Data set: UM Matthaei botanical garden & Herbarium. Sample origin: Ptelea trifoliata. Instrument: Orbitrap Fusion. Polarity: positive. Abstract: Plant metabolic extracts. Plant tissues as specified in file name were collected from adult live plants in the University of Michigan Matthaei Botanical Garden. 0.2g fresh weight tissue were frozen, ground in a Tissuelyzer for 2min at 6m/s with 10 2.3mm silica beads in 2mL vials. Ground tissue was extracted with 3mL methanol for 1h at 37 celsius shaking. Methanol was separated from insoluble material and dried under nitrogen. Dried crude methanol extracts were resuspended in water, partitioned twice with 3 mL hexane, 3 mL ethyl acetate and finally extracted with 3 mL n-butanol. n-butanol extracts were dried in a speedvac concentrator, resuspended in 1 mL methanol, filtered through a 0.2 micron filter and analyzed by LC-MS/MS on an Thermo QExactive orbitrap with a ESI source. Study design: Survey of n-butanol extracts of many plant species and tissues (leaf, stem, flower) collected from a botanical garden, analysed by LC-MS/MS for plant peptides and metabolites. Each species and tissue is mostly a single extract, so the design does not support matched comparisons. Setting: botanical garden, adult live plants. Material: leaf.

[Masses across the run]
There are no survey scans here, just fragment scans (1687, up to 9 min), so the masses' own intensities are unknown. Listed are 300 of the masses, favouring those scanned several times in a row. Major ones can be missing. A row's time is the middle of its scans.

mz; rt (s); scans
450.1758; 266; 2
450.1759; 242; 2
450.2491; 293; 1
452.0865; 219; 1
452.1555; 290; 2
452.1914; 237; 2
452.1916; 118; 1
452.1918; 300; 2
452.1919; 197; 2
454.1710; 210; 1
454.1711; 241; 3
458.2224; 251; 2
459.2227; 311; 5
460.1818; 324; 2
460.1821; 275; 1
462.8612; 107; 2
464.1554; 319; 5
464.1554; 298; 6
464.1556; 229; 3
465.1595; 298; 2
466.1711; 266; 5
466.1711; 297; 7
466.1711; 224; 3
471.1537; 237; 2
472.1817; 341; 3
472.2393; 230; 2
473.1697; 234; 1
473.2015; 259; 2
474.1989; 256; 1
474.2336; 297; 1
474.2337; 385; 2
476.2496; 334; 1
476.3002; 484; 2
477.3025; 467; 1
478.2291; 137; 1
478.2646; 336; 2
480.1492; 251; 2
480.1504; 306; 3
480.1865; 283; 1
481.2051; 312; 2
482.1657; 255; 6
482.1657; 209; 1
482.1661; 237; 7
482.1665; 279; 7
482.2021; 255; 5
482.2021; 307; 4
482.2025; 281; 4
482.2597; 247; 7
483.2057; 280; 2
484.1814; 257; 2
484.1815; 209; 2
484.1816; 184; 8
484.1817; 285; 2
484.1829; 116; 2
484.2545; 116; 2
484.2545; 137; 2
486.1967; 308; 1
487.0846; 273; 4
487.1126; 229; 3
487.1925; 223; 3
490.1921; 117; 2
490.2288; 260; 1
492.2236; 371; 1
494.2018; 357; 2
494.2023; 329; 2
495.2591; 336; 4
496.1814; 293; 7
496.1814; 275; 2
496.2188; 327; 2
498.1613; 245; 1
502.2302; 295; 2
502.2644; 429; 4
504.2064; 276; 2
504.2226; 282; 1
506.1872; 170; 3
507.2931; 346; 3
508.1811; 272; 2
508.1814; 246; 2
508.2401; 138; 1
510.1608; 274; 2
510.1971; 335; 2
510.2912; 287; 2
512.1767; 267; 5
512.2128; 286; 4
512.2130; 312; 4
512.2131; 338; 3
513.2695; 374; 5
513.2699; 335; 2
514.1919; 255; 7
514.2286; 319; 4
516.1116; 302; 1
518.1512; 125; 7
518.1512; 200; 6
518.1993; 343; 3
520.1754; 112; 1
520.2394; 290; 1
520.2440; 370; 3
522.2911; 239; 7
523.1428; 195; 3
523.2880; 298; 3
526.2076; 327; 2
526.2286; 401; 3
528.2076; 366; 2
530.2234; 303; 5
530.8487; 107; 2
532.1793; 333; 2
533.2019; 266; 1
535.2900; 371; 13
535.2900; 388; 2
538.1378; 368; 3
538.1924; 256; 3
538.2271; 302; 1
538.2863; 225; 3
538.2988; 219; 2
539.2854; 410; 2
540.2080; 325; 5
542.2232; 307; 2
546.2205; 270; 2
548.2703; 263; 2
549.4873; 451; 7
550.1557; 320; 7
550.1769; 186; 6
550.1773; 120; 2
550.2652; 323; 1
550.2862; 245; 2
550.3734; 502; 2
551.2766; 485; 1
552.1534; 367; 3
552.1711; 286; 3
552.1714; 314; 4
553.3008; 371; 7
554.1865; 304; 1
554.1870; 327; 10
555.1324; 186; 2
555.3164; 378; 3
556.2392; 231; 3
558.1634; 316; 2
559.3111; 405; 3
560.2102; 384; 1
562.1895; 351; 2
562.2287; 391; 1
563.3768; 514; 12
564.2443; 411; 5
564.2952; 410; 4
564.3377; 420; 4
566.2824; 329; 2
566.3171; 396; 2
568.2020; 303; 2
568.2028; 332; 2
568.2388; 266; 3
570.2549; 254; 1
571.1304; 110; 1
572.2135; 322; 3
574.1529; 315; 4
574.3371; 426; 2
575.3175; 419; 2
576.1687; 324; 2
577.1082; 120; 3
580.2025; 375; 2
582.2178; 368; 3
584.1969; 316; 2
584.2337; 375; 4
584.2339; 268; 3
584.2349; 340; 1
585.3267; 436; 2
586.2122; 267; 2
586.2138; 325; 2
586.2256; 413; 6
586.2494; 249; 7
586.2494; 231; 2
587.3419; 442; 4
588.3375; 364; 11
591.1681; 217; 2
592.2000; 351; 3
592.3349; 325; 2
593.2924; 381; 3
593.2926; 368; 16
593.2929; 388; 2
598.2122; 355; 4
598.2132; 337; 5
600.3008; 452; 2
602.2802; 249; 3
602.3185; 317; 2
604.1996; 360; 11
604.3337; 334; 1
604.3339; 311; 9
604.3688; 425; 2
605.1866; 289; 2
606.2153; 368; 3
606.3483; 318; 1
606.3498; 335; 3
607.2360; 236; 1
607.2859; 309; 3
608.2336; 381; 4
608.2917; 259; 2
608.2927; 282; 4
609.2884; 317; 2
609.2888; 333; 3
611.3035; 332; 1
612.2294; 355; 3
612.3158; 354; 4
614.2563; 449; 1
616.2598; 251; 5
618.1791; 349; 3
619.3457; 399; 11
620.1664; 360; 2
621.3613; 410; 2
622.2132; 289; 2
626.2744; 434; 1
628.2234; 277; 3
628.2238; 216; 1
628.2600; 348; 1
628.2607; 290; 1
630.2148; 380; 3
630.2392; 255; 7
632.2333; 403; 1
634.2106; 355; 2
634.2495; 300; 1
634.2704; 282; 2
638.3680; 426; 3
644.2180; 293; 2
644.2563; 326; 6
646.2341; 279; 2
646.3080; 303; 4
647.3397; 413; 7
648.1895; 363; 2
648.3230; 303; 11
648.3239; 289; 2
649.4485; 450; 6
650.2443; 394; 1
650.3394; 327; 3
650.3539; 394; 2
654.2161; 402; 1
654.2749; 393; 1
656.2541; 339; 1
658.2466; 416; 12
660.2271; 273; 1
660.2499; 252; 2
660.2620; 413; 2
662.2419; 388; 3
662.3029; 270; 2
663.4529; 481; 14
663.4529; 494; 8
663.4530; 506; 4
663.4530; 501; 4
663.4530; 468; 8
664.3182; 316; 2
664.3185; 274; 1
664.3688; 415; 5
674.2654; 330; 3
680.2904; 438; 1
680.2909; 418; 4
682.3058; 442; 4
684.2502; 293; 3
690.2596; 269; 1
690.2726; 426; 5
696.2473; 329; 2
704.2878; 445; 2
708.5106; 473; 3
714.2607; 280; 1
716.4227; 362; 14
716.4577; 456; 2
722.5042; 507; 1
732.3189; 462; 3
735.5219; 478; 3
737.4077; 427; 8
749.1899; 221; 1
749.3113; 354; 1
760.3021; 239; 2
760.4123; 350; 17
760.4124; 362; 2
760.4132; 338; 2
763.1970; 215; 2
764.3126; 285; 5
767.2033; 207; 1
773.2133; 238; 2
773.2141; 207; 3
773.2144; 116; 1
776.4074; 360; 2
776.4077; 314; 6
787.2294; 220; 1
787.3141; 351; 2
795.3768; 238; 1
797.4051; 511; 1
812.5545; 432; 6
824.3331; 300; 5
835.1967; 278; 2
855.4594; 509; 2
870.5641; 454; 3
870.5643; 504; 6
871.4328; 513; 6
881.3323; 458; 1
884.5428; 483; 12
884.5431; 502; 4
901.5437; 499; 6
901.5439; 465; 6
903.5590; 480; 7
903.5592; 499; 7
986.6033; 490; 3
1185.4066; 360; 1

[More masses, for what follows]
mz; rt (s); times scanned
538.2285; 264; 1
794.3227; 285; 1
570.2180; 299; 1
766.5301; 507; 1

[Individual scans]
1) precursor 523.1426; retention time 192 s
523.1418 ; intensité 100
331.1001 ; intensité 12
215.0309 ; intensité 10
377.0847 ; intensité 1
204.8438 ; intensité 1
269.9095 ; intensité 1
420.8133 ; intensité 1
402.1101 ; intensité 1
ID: Assigned product ions: 377.0847 C16H18NaO9+, 331.1001 C12H20NaO9+, 215.0309 C10H8NaO4+. Likely COc1cc2ccc(=O)oc2cc1OC1OC(COC2OC(C)C(O)C(O)C2O)C(O)C(O)C1O or a close isomer (C22H28O13, [M+Na]+). Class: Coumarins and derivatives.
Possible structures for C22H28O13 [M+Na]+ (probability):
  COc1cc2ccc(=O)oc2cc1OC1OC(COC2OC(C)C(O)C(O)C2O)C(O)C(O)C1O (0.12)
  Cc1cc(=O)c2c(O)cc(OC3OC(C)C(OC4OC(CO)C(O)C(O)C4O)C(O)C3O)cc2o1 (0.11)
  5-Hydroxy-2-methylchromone-7-O-rutinoside, Cc1cc(=O)c2c(O)cc(OC3OC(COC4OC(C)C(O)C(O)C4O)C(O)C(O)C3O)cc2o1 (0.06)
  something else (0.71)

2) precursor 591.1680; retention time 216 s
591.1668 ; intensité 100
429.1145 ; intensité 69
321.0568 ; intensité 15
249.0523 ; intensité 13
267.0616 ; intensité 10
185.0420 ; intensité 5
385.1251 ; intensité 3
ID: [M+Na]+ of C26H32O14; a weak lead is O=C(OCc1ccccc1)c1c(OC2OC(CO)C(O)C(O)C2O)cccc1OC1OC(CO)C(O)C(O)C1O or something close to it. Class: Organooxygen compounds.
Possible structures for C26H32O14 [M+Na]+ (probability):
  O=C(OCc1ccccc1)c1c(OC2OC(CO)C(O)C(O)C2O)cccc1OC1OC(CO)C(O)C(O)C1O (0.23)
  O=C(OCc1ccccc1)c1cccc(OC2OC(CO)C(O)C(O)C2O)c1OC1OC(CO)C(O)C(O)C1O (0.11)
  something else (0.66)

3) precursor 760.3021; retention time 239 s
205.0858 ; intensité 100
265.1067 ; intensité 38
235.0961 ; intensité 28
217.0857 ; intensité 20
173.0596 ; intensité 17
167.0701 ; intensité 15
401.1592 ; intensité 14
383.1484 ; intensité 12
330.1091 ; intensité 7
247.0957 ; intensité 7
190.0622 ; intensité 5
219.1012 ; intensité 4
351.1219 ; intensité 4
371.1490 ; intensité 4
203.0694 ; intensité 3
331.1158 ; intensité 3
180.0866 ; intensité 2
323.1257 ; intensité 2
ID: Assigned product ions: 265.1067 C14H17O5+, 235.0961 C13H15O4+, 217.0857 C13H13O3+, 205.0858 C12H13O3+, 173.0596 C11H9O2+, 167.0701 C9H11O3+. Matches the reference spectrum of Eleutheroside E. Formula C34H46O18, ion [M+NH4]+, structure COc1cc(C2OCC3C(c4cc(OC)c(OC5OC(CO)C(O)C(O)C5O)c(OC)c4)OCC23)cc(OC)c1OC1OC(CO)C(O)C(O)C1O. Isomers are not excluded. Class: Lignans, neolignans and related compounds / Lignan glycosides.

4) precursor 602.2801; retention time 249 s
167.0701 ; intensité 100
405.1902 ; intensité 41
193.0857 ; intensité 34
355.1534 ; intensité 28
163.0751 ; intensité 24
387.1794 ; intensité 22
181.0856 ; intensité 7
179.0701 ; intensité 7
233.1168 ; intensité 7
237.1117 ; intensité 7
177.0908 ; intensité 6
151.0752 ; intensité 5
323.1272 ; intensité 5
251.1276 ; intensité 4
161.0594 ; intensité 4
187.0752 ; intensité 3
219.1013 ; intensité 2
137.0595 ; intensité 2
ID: Fragments: 405.1902 C22H29O7+, 167.0701 C9H11O3+. [M+NH4]+ of C28H40O13; a weak lead is COc1cc(CC(CO)C(COC2OC(CO)C(O)C(O)C2O)Cc2cc(OC)c(O)c(OC)c2)cc(OC)c1O or something close to it. Class: Lignan glycosides.
Possible structures for C28H40O13 [M+NH4]+ (probability):
  COc1cc(CC(CO)C(COC2OC(CO)C(O)C(O)C2O)Cc2cc(OC)c(O)c(OC)c2)cc(OC)c1O (0.23)
  COCC(Cc1cc(OC)c(O)c(OC)c1)C(COC1OC(CO)C(O)C(O)C1O)Cc1cc(O)c(O)c(OC)c1 (0.04)
  COc1cc(CC(CO)C(CO)Cc2cc(OC)c(OC3OC(CO)C(O)C(O)C3O)c(OC)c2)cc(OC)c1O (0.03)
  something else (0.70)

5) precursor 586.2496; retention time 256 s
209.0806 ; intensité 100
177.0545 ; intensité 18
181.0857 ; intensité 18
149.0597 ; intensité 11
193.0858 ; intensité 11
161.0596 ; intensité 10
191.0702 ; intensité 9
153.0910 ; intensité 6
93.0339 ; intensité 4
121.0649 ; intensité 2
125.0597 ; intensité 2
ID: Fragments: 209.0806 C11H13O4+, 181.0857 C10H13O3+, 177.0545 C10H9O3+. [M+NH4]+ of C27H36O13; a weak lead is Citrusin B, COc1cc(C(O)C(CO)Oc2c(OC)cc(C=CCO)cc2OC)ccc1OC1OC(CO)C(O)C(O)C1O or something close to it.
Possible structures for C27H36O13 [M+NH4]+ (probability):
  Citrusin B, COc1cc(C(O)C(CO)Oc2c(OC)cc(C=CCO)cc2OC)ccc1OC1OC(CO)C(O)C(O)C1O (0.30)
  Guaiacylglycerol beta-sinapyl ether 7-O-glucoside, COc1cc(C(OC2OC(CO)C(O)C(O)C2O)C(CO)Oc2c(OC)cc(C=CCO)cc2OC)ccc1O (0.11)
  COc1cc(C(O)C(CO)Oc2c(OC)cc(C=CCOC3OC(CO)C(O)C(O)C3O)cc2OC)ccc1O (0.03)
  something else (0.56)

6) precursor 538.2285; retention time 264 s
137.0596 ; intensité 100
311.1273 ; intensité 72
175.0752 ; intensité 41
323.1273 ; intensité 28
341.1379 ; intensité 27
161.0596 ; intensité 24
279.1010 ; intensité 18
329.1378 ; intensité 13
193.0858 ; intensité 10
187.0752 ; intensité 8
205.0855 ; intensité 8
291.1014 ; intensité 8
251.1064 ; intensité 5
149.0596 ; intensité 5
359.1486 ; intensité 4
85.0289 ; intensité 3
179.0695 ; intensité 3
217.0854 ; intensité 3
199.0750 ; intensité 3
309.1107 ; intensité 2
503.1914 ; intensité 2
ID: Fragment formulas: 341.1379 C20H21O5+, 311.1273 C19H19O4+, 279.1010 C18H15O3+, 175.0752 C11H11O2+, 161.0596 C10H9O2+, 137.0596 C8H9O2+. [M+NH4]+ of C26H32O11; a weak lead is COc1cc(C2Oc3c(OC)cc(C=CCO)cc3C2COC2OC(CO)C(O)C(O)C2O)ccc1O or something close to it. Class: 2-arylbenzofuran flavonoids.

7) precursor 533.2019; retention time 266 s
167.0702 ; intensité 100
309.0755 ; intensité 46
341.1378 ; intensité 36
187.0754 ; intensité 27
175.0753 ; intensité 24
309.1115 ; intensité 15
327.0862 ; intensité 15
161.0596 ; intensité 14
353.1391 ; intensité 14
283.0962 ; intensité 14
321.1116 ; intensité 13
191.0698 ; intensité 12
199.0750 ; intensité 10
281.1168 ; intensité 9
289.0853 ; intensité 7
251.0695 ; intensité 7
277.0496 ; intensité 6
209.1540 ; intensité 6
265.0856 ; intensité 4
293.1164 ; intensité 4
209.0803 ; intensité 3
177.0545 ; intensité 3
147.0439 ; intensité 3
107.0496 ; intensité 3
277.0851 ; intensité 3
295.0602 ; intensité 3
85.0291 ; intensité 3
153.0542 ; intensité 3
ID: Fragment formulas: 309.0755 C18H13O5+, 167.0702 C9H11O3+. [M+H-H2O]+ of C27H34O12; a weak lead is COc1cc(C2Oc3c(OC)cc(C=CCO)cc3C2COC2OC(CO)C(O)C(O)C2O)cc(OC)c1O or something close to it. Class: 2-arylbenzofuran flavonoids.

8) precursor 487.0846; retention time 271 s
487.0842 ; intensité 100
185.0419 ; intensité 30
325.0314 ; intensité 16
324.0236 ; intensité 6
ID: Fragments: 325.0314 C15H10NaO7+, 185.0419 C6H10NaO5+. [M+Na]+ of C21H20O12; a weak lead is Hyperoside, O=c1c(OC2OC(CO)C(O)C(O)C2O)c(-c2ccc(O)c(O)c2)oc2cc(O)cc(O)c12 or something close to it. Class: Flavonoids.

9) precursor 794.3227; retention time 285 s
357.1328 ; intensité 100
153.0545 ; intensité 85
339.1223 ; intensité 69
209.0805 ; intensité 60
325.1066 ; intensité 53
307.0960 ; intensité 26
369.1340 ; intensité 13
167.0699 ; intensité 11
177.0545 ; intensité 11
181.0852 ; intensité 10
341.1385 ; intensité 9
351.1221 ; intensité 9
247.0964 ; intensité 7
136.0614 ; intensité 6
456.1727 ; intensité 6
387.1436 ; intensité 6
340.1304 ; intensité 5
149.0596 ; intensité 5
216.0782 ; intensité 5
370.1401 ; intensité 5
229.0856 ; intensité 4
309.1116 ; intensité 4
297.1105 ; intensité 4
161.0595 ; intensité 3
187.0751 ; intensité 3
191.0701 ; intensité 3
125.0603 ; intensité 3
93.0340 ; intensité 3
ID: Fragments: 357.1328 C20H21O6+, 339.1223 C20H19O5+, 153.0545 C8H9O3+. [M+NH4]+ of C38H48O17; a weak lead is COc1cc(C(O)C(CO)Oc2c(OC)cc(C3OC(c4cc(OC)c(O)c(OC)c4)C4COCC34)cc2OC)ccc1OC1OC(CO)C(O)C(O)C1O or something close to it. Class: Lignan glycosides.

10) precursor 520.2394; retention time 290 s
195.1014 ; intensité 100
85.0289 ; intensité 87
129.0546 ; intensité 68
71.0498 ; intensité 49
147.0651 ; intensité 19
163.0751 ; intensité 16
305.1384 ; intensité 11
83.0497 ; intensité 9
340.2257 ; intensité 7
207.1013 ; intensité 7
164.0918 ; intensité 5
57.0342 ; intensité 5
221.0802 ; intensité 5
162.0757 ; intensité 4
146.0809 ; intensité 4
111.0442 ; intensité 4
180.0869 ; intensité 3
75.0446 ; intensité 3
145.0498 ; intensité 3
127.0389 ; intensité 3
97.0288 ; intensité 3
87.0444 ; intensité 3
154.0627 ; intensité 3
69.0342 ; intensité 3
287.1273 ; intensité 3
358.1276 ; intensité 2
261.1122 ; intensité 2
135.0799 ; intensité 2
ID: Peaks explained: 195.1014 C11H15O3+, 85.0289 C4H5O2+. [M+NH4]+ of C23H34O12; a weak lead is C=CCc1cc(OC)c(OC2OC(COC3OC(C)C(O)C(O)C3O)C(O)C(O)C2O)c(OC)c1 or something close to it. Class: Organooxygen compounds.
Possible structures for C23H34O12 [M+NH4]+ (probability):
  C=CCc1cc(OC)c(OC2OC(COC3OC(C)C(O)C(O)C3O)C(O)C(O)C2O)c(OC)c1 (0.38)
  something else (0.62)

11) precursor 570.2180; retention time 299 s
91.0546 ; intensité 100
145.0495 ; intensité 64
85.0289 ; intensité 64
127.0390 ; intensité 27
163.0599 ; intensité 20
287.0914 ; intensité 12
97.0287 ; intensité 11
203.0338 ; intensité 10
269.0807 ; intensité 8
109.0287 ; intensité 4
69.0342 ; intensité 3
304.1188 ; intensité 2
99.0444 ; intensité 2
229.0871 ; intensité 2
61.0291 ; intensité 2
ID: Assigned ions: 287.0914 C16H15O5+, 163.0599 C6H11O5+, 145.0495 C6H9O4+, 127.0390 C6H7O3+, 91.0546 C7H7+, 85.0289 C4H5O2+. [M+NH4]+ of C26H32O13; a weak lead is O=C(OCc1ccccc1)c1ccccc1OC1OC(COC2OC(CO)C(O)C(O)C2O)C(O)C(O)C1O or something close to it.
Possible structures for C26H32O13 [M+NH4]+ (probability):
  O=C(OCc1ccccc1)c1ccccc1OC1OC(COC2OC(CO)C(O)C(O)C2O)C(O)C(O)C1O (0.18)
  something else (0.82)

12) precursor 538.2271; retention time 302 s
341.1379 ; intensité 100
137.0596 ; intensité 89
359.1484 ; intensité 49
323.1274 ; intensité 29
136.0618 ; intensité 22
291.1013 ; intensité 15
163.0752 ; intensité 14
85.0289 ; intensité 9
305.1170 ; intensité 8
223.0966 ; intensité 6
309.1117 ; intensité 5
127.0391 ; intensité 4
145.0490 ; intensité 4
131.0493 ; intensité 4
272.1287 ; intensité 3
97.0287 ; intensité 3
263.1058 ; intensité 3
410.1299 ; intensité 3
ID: Assigned product ions: 359.1484 C20H23O6+, 341.1379 C20H21O5+, 291.1013 C19H15O3+, 163.0752 C10H11O2+, 137.0596 C8H9O2+, 85.0289 C4H5O2+. [M+NH4]+ of C26H32O11; a weak lead is Matairesinoside, COc1cc(CC2COC(=O)C2Cc2ccc(OC3OC(CO)C(O)C(O)C3O)c(OC)c2)ccc1O or something close to it. Class: Lignan glycosides.

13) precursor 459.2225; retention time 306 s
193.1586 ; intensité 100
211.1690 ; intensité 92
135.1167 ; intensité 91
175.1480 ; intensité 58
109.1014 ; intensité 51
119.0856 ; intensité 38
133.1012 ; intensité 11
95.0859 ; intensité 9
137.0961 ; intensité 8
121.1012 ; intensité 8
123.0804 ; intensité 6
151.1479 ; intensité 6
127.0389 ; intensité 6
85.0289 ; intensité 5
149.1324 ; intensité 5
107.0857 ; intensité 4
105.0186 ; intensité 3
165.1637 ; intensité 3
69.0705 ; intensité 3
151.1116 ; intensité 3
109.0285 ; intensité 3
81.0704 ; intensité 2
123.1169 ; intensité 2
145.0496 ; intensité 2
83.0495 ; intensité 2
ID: Assigned ions: 211.1690 C13H23O2+, 193.1586 C13H21O+, 175.1480 C13H19+, 135.1167 C10H15+, 119.0856 C9H11+, 109.1014 C8H13+. [M+H]+ of C22H34O10; a weak lead is CC1=CC(=O)CC(C)(C)C1CCC(C)OC1OC(COC(=O)CC(=O)O)C(O)C(O)C1O or something close to it. Class: Fatty Acyls.

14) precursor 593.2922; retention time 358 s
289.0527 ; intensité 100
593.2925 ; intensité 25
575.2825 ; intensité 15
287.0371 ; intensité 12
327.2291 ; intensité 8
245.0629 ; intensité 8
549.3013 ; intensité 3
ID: Assigned product ions: 575.2825 C29H44NaO10+, 327.2291 C20H32NaO2+, 289.0527 C9H14NaO9+, 287.0371 C9H12NaO9+, 245.0629 C8H14NaO7+. Ion C29H46NaO11+, likely [M+Na]+ of C29H46O11; structure open. Class: Prenol lipids.

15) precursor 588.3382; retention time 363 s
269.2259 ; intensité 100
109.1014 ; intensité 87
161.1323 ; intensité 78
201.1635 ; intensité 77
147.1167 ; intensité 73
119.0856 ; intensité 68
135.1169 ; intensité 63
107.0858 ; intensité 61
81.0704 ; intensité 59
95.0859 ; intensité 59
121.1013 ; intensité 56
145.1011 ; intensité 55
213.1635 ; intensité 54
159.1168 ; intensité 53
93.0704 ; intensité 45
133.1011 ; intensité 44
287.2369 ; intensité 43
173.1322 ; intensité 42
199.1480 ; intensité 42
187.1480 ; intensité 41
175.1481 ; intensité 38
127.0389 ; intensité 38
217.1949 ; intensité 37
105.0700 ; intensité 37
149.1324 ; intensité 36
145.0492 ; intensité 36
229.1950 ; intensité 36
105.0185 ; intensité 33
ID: Appears at about the same time as scan 14, and together they fit one molecule, C29H46O11, as [M+Na]+ there and [M+NH4]+ here. Level 2: C29H46O11 | [M+NH4]+ | C=C1C(OC2OC(CO)C(O)C(O)C2O)CC2C(C)(C)C(O)CCC2(C)C1CCC(C)=CCOC(=O)CC(=O)O Regioisomers cannot be ruled out by MS2. Belongs to Lipids and lipid-like molecules / Prenol lipids.

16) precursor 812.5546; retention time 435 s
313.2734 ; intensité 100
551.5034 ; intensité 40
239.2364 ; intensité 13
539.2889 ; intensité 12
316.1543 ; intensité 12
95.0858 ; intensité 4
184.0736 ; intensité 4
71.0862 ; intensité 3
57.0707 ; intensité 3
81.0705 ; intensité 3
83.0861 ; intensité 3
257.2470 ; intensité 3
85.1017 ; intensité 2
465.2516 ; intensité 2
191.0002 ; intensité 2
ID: Fragments: 551.5034 C35H67O4+, 313.2734 C19H37O3+, 239.2364 C16H31O+. [M+NH4]+ of SQDG 16:0_16:0, C41H78O12S (rule-based lipid annotation).

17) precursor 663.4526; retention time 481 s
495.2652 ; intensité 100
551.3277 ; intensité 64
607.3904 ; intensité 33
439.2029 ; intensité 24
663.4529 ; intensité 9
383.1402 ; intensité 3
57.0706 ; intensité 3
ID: Assigned product ions: 551.3277 C34H48O4P+, 495.2652 C30H40O4P+. [M+H]+, C42H63O4P, CC(C)(C)c1ccc(OP(=O)(Oc2ccc(C(C)(C)C)cc2C(C)(C)C)Oc2ccc(C(C)(C)C)cc2C(C)(C)C)c(C(C)(C)C)c1, Tris(2,4-di-tert-butylphenyl)phosphate [level 2]. Class: Organic acids and derivatives / Organic phosphoric acids and derivatives.

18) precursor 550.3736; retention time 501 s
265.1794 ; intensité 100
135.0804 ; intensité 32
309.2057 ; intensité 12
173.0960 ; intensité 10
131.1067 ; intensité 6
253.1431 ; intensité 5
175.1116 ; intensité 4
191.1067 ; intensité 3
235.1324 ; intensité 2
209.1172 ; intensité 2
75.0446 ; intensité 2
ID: Fragment formulas: 309.2057 C18H29O4+, 265.1794 C16H25O3+, 173.0960 C12H13O+, 135.0804 C9H11O+. [M+NH4]+ of C31H48O7; best candidate, uncertain: CCCCOCCOCC(O)COc1ccc(C(C)(C)c2ccc(OCC(O)COCCCC)cc2)cc1. Class: Benzene and substituted derivatives.
Possible structures for C31H48O7 [M+NH4]+ (probability):
  CCCCOCCOCC(O)COc1ccc(C(C)(C)c2ccc(OCC(O)COCCCC)cc2)cc1 (0.65)
  CC(C)COCCOCC(O)COc1ccc(C(C)(C)c2ccc(OCC(O)COCC(C)C)cc2)cc1 (in silico) (0.03)
  something else (0.32)

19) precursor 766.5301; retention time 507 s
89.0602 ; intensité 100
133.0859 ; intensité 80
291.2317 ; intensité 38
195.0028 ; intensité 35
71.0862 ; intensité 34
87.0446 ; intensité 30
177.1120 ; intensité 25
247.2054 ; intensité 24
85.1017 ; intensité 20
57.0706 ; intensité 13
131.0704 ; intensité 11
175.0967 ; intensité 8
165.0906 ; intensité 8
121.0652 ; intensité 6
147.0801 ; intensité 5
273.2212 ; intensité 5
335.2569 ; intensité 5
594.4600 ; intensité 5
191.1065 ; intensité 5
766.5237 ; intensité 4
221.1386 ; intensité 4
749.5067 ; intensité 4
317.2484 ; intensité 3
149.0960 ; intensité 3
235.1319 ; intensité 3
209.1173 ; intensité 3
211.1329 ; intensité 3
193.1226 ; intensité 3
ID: Assigned product ions: 291.2317 C19H31O2+, 133.0859 C6H13O3+, 89.0602 C4H9O2+, 71.0862 C5H11+. [M+NH4]+ of C39H72O13; a weak lead is CCCCCCCCCc1ccc(OCCOCCOCCOCCOCCOCCOCCOCCOCCOCCOCCOCCO)cc1 or something close to it.
Possible structures for C39H72O13 [M+NH4]+ (probability):
  CCCCCCCCCc1ccc(OCCOCCOCCOCCOCCOCCOCCOCCOCCOCCOCCOCCO)cc1 (0.33)
  CCCCCCC(C)(C)c1ccc(OCCOCCOCCOCCOCCOCCOCCOCCOCCOCCOCCOCCO)cc1 (0.04)
  something else (0.63)

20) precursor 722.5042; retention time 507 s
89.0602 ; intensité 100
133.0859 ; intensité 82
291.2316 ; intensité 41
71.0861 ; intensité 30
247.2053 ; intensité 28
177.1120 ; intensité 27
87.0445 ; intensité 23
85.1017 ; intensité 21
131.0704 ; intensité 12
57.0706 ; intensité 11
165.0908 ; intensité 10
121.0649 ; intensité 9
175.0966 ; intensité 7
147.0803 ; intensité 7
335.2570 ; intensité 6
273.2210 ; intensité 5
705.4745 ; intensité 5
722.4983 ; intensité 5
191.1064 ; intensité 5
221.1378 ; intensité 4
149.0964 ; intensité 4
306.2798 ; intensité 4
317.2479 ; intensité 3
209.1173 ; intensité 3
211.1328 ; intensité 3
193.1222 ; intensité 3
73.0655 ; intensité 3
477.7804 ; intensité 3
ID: Fragments: 291.2316 C19H31O2+, 133.0859 C6H13O3+, 89.0602 C4H9O2+. [M+NH4]+ of C37H68O12; a weak lead is CCCCCCCCCc1ccc(OCCOCCOCCOCCOCCOCCOCCOCCOCCOCCOCCO)cc1 or something close to it. Class: Phenol ethers.
Possible structures for C37H68O12 [M+NH4]+ (probability):
  CCCCCCCCCc1ccc(OCCOCCOCCOCCOCCOCCOCCOCCOCCOCCOCCO)cc1 (0.37)
  CCCCCCC(C)(C)c1ccc(OCCOCCOCCOCCOCCOCCOCCOCCOCCOCCOCCO)cc1 (0.11)
  CCC(C)CCC(CC)c1ccc(OCCOCCOCCOCCOCCOCCOCCOCCOCCOCCOCCO)cc1 (0.06)
  something else (0.46)

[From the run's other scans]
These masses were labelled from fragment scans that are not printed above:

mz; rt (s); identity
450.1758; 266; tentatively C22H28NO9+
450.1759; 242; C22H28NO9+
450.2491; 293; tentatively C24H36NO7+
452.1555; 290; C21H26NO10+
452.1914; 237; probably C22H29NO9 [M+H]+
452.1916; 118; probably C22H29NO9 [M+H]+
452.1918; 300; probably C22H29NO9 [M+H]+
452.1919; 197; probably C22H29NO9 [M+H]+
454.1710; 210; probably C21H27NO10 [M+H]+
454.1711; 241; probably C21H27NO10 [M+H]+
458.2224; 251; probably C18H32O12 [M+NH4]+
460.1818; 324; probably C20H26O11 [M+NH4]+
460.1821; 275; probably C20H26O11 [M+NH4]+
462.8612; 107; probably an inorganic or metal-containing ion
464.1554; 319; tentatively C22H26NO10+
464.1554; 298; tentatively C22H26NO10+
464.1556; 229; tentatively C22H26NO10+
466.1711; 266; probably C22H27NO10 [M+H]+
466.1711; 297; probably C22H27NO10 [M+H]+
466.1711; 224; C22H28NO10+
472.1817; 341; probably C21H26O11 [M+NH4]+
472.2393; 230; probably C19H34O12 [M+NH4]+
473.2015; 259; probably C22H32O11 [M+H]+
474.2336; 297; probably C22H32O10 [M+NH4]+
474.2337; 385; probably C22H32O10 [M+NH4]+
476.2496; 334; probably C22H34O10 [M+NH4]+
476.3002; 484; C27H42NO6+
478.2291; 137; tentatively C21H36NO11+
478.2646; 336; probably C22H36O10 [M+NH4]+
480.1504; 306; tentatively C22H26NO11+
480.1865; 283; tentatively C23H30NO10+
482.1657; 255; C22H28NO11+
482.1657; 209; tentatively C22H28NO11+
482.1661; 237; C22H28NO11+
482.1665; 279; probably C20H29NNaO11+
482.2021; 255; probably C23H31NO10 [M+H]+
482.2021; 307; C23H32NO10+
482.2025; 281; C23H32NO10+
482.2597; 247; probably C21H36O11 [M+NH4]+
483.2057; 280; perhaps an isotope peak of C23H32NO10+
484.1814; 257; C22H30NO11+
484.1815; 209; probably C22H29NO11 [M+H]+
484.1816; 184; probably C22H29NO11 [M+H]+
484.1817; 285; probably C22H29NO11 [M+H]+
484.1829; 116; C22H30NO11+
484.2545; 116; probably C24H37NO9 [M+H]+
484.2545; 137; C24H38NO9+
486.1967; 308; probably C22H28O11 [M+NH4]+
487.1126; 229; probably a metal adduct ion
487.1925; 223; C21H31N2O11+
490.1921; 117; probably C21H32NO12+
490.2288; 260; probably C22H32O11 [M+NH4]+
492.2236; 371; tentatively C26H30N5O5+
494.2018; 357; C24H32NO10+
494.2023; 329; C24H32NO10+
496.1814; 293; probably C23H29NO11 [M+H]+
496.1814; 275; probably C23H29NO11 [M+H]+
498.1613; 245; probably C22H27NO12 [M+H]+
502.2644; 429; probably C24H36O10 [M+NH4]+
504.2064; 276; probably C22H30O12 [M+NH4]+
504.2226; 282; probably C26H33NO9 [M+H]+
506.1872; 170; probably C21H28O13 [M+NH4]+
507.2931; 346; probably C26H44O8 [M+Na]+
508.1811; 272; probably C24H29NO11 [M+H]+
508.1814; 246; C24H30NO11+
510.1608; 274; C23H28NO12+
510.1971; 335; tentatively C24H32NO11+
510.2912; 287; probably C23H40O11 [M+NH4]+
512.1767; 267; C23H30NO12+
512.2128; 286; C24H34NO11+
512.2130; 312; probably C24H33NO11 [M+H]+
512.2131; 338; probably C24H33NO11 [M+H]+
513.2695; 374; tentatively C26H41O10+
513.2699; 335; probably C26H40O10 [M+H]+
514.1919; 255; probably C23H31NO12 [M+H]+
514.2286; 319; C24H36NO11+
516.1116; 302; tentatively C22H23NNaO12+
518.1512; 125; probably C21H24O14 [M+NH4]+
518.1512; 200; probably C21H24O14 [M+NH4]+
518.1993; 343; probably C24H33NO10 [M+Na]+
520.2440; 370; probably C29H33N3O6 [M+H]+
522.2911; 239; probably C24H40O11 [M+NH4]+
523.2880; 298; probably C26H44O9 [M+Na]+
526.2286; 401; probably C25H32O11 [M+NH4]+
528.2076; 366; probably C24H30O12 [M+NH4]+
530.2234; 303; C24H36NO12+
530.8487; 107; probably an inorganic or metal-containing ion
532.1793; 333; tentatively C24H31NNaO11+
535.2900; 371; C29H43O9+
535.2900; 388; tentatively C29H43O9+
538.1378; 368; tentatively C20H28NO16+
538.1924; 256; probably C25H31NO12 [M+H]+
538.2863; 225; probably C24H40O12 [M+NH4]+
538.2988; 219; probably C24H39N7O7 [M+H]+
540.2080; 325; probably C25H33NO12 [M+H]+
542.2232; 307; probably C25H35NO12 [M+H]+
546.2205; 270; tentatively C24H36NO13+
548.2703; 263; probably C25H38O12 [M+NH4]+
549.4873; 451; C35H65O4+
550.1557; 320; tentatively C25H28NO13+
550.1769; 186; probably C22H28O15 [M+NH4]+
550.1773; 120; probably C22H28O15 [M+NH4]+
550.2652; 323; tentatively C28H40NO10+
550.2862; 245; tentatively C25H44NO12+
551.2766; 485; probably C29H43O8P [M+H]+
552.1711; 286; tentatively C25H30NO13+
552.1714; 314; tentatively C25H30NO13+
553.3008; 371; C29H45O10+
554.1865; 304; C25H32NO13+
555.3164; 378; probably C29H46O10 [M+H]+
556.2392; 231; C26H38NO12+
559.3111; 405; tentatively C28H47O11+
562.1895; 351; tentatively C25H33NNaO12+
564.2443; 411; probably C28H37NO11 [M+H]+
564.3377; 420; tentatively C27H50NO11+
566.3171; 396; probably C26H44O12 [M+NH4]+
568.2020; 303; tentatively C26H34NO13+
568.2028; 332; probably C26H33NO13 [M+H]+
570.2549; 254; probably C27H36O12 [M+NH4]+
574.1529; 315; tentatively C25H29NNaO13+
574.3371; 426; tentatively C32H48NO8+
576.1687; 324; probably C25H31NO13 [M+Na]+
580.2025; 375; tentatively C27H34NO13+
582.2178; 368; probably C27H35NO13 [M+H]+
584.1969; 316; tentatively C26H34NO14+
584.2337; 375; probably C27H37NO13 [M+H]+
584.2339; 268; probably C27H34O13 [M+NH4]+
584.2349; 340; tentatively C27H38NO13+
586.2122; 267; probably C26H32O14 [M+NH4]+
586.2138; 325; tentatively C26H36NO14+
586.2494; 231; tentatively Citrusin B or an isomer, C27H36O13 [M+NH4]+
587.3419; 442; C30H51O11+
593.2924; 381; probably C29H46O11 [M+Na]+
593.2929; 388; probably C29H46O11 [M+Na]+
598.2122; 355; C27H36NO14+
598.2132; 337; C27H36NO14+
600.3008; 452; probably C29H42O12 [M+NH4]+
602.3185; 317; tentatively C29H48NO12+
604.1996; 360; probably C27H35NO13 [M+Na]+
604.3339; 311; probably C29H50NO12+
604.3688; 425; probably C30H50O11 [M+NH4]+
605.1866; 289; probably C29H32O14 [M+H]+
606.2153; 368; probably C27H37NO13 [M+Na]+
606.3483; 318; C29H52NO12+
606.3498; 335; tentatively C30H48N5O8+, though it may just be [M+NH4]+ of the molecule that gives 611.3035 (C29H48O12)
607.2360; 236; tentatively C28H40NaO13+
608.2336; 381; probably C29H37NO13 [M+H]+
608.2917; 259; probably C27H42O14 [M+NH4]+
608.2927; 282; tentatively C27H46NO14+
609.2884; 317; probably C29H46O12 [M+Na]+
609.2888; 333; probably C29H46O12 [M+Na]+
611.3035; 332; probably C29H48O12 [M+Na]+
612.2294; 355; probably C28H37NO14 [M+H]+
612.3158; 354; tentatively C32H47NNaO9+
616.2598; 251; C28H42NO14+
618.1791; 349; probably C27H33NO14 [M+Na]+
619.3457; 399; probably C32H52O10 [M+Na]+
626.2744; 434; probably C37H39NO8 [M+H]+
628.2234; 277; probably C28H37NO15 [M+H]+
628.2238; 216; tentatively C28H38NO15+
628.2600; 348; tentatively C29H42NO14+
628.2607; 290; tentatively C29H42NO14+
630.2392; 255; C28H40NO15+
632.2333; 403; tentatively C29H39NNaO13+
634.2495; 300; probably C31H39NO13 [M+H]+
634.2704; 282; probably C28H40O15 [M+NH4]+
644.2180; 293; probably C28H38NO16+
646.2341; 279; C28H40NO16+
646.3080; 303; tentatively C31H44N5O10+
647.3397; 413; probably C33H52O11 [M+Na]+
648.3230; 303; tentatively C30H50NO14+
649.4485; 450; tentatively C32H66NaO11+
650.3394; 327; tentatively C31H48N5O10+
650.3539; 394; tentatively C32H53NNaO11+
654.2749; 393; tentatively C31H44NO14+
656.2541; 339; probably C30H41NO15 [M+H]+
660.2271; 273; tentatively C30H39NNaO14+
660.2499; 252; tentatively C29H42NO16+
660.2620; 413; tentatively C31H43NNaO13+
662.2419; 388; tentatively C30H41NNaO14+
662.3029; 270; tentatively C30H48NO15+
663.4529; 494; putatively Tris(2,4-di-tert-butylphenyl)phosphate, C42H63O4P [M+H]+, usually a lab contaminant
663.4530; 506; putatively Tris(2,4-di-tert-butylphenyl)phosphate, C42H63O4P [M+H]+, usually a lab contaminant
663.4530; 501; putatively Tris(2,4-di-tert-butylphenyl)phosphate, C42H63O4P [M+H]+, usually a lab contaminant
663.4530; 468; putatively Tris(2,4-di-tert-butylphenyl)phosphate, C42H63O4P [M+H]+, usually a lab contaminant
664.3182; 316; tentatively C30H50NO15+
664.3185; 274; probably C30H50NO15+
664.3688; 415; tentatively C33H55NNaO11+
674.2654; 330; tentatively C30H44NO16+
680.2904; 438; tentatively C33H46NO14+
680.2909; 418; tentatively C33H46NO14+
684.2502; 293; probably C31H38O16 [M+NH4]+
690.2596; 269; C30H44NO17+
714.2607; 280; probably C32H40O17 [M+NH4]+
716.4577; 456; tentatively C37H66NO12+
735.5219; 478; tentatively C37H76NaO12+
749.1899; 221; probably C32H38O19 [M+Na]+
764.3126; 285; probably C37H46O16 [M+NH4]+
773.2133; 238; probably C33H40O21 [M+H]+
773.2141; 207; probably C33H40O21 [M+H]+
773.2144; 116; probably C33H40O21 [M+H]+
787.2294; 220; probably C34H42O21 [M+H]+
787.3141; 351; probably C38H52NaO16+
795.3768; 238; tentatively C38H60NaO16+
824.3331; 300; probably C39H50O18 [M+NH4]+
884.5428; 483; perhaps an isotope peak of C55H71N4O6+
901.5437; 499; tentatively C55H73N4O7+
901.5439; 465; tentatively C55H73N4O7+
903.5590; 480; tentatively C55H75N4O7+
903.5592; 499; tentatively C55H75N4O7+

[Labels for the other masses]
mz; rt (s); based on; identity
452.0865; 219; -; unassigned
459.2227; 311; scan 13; tentatively CC1=CC(=O)CC(C)(C)C1CCC(C)OC1OC(COC(=O)CC(=O)O)C(O)C(O)C1O or an isomer, C22H34O10 [M+H]+
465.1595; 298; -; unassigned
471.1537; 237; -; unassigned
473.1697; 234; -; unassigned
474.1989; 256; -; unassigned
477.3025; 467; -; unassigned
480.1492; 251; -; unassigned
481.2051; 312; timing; probably [M+Na]+ of the molecule that gives 459.2227 (C22H34O10)
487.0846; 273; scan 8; tentatively Hyperoside or an isomer, C21H20O12 [M+Na]+
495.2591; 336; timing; probably [M+H-H2O]+ of the molecule that gives 513.2699 (C26H40O10)
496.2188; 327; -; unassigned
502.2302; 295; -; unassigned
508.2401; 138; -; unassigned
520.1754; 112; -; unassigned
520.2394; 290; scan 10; tentatively C=CCc1cc(OC)c(OC2OC(COC3OC(C)C(O)C(O)C3O)C(O)C(O)C2O)c(OC)c1 or an isomer, C23H34O12 [M+NH4]+
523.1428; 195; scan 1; likely COc1cc2ccc(=O)oc2cc1OC1OC(COC2OC(C)C(O)C(O)C2O)C(O)C(O)C1O or an isomer, C22H28O13 [M+Na]+
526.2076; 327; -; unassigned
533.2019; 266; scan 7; tentatively COc1cc(C2Oc3c(OC)cc(C=CCO)cc3C2COC2OC(CO)C(O)C(O)C2O)cc(OC)c1O or an isomer, C27H34O12 [M+H-H2O]+
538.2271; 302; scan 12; tentatively Matairesinoside or an isomer, C26H32O11 [M+NH4]+
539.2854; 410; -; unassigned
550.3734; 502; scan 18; tentatively CCCCOCCOCC(O)COc1ccc(C(C)(C)c2ccc(OCC(O)COCCCC)cc2)cc1, C31H48O7 [M+NH4]+, usually a lab contaminant
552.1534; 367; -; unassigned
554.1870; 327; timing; probably [M+H]+ of the molecule that gives 576.1687 (C25H31NO13)
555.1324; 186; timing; probably [M+Na]+ of the molecule that gives 550.1769 (C22H28O15)
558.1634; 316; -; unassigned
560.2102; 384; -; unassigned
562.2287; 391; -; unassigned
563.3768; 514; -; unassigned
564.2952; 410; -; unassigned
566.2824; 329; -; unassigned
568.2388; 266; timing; probably [M+NH4]+ of the molecule that gives 533.2019 (C27H34O12)
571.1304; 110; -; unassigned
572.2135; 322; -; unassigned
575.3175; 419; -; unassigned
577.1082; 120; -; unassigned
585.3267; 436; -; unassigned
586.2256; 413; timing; probably [M+Na]+ of the molecule that gives 564.2443 (C28H37NO11)
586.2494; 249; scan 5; tentatively Citrusin B or an isomer, C27H36O13 [M+NH4]+
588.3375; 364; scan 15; putatively C=C1C(OC2OC(CO)C(O)C(O)C2O)CC2C(C)(C)C(O)CCC2(C)C1CCC(C)=CCOC(=O)CC(=O)O or an isomer, C29H46O11 [M+NH4]+
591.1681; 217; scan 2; tentatively O=C(OCc1ccccc1)c1c(OC2OC(CO)C(O)C(O)C2O)cccc1OC1OC(CO)C(O)C(O)C1O or an isomer, C26H32O14 [M+Na]+
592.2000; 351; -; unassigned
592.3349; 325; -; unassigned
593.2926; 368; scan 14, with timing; probably [M+Na]+ of the molecule that gives 588.3375 (C29H46O11)
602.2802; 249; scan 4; tentatively COc1cc(CC(CO)C(COC2OC(CO)C(O)C(O)C2O)Cc2cc(OC)c(O)c(OC)c2)cc(OC)c1O or an isomer, C28H40O13 [M+NH4]+
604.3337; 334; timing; probably [M+NH4]+ of the molecule that gives 609.2888 (C29H46O12)
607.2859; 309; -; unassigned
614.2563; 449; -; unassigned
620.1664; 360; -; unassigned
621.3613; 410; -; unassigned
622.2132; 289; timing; probably [M+NH4]+ of the molecule that gives 605.1866 (C29H32O14)
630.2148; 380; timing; probably [M+Na]+ of the molecule that gives 608.2336 (C29H37NO13)
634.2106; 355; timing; probably [M+Na]+ of the molecule that gives 612.2294 (C28H37NO14)
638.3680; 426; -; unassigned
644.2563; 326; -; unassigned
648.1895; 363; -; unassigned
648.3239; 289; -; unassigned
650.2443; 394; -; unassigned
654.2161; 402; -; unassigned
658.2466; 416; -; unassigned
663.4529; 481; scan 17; putatively Tris(2,4-di-tert-butylphenyl)phosphate, C42H63O4P [M+H]+, usually a lab contaminant
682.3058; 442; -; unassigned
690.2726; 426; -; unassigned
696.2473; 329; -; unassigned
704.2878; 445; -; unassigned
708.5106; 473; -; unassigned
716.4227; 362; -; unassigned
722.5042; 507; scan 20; tentatively CCCCCCCCCc1ccc(OCCOCCOCCOCCOCCOCCOCCOCCOCCOCCOCCO)cc1 or an isomer, C37H68O12 [M+NH4]+, usually a lab contaminant
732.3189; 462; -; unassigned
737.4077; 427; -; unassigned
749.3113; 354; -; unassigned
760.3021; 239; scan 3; putatively Eleutheroside E or an isomer, C34H46O18 [M+NH4]+
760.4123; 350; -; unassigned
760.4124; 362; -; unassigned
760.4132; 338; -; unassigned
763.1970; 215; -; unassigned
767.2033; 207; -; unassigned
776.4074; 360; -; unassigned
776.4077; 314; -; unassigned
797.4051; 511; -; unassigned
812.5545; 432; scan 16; SQDG 16:0_16:0, C41H78O12S [M+NH4]+
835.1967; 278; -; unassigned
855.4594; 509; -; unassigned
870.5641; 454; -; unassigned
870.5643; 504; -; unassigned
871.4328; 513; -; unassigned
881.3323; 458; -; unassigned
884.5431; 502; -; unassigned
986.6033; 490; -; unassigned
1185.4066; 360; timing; probably [2M+Na]+ of the molecule that gives 604.1996 (C27H35NO13)
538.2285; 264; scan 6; tentatively COc1cc(C2Oc3c(OC)cc(C=CCO)cc3C2COC2OC(CO)C(O)C(O)C2O)ccc1O or an isomer, C26H32O11 [M+NH4]+
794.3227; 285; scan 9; tentatively COc1cc(C(O)C(CO)Oc2c(OC)cc(C3OC(c4cc(OC)c(O)c(OC)c4)C4COCC34)cc2OC)ccc1OC1OC(CO)C(O)C(O)C1O or an isomer, C38H48O17 [M+NH4]+
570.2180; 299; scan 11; tentatively O=C(OCc1ccccc1)c1ccccc1OC1OC(COC2OC(CO)C(O)C(O)C2O)C(O)C(O)C1O or an isomer, C26H32O13 [M+NH4]+
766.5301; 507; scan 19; tentatively CCCCCCCCCc1ccc(OCCOCCOCCOCCOCCOCCOCCOCCOCCOCCOCCOCCO)cc1 or an isomer, C39H72O13 [M+NH4]+, usually a lab contaminant

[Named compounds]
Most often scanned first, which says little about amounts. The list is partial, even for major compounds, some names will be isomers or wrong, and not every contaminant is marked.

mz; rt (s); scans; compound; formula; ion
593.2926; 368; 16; putatively C=C1C(OC2OC(CO)C(O)C(O)C2O)CC2C(C)(C)C(O)CCC2(C)C1CCC(C)=CCOC(=O)CC(=O)O or an isomer; C29H46O11; probably [M+Na]+
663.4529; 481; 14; putatively Tris(2,4-di-tert-butylphenyl)phosphate, usually a lab contaminant; C42H63O4P; [M+H]+
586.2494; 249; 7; tentatively Citrusin B or an isomer; C27H36O13; [M+NH4]+
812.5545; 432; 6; SQDG 16:0_16:0; C41H78O12S; [M+NH4]+
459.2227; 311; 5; tentatively CC1=CC(=O)CC(C)(C)C1CCC(C)OC1OC(COC(=O)CC(=O)O)C(O)C(O)C1O or an isomer; C22H34O10; [M+H]+
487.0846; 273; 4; tentatively Hyperoside or an isomer; C21H20O12; [M+Na]+
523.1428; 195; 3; likely COc1cc2ccc(=O)oc2cc1OC1OC(COC2OC(C)C(O)C(O)C2O)C(O)C(O)C1O or an isomer; C22H28O13; [M+Na]+
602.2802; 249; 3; tentatively COc1cc(CC(CO)C(COC2OC(CO)C(O)C(O)C2O)Cc2cc(OC)c(O)c(OC)c2)cc(OC)c1O or an isomer; C28H40O13; [M+NH4]+
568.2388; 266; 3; tentatively COc1cc(C2Oc3c(OC)cc(C=CCO)cc3C2COC2OC(CO)C(O)C(O)C2O)cc(OC)c1O or an isomer; C27H34O12; probably [M+NH4]+
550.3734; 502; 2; tentatively CCCCOCCOCC(O)COc1ccc(C(C)(C)c2ccc(OCC(O)COCCCC)cc2)cc1, usually a lab contaminant; C31H48O7; [M+NH4]+
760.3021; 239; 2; putatively Eleutheroside E or an isomer; C34H46O18; [M+NH4]+
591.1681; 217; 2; tentatively O=C(OCc1ccccc1)c1c(OC2OC(CO)C(O)C(O)C2O)cccc1OC1OC(CO)C(O)C(O)C1O or an isomer; C26H32O14; [M+Na]+
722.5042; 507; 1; tentatively CCCCCCCCCc1ccc(OCCOCCOCCOCCOCCOCCOCCOCCOCCOCCOCCO)cc1 or an isomer, usually a lab contaminant; C37H68O12; [M+NH4]+
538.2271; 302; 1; tentatively Matairesinoside or an isomer; C26H32O11; [M+NH4]+
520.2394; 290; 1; tentatively C=CCc1cc(OC)c(OC2OC(COC3OC(C)C(O)C(O)C3O)C(O)C(O)C2O)c(OC)c1 or an isomer; C23H34O12; [M+NH4]+
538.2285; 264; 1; tentatively COc1cc(C2Oc3c(OC)cc(C=CCO)cc3C2COC2OC(CO)C(O)C(O)C2O)ccc1O or an isomer; C26H32O11; [M+NH4]+
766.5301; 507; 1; tentatively CCCCCCCCCc1ccc(OCCOCCOCCOCCOCCOCCOCCOCCOCCOCCOCCOCCO)cc1 or an isomer, usually a lab contaminant; C39H72O13; [M+NH4]+
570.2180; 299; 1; tentatively O=C(OCc1ccccc1)c1ccccc1OC1OC(COC2OC(CO)C(O)C(O)C2O)C(O)C(O)C1O or an isomer; C26H32O13; [M+NH4]+
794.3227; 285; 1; tentatively COc1cc(C(O)C(CO)Oc2c(OC)cc(C3OC(c4cc(OC)c(O)c(OC)c4)C4COCC34)cc2OC)ccc1OC1OC(CO)C(O)C(O)C1O or an isomer; C38H48O17; [M+NH4]+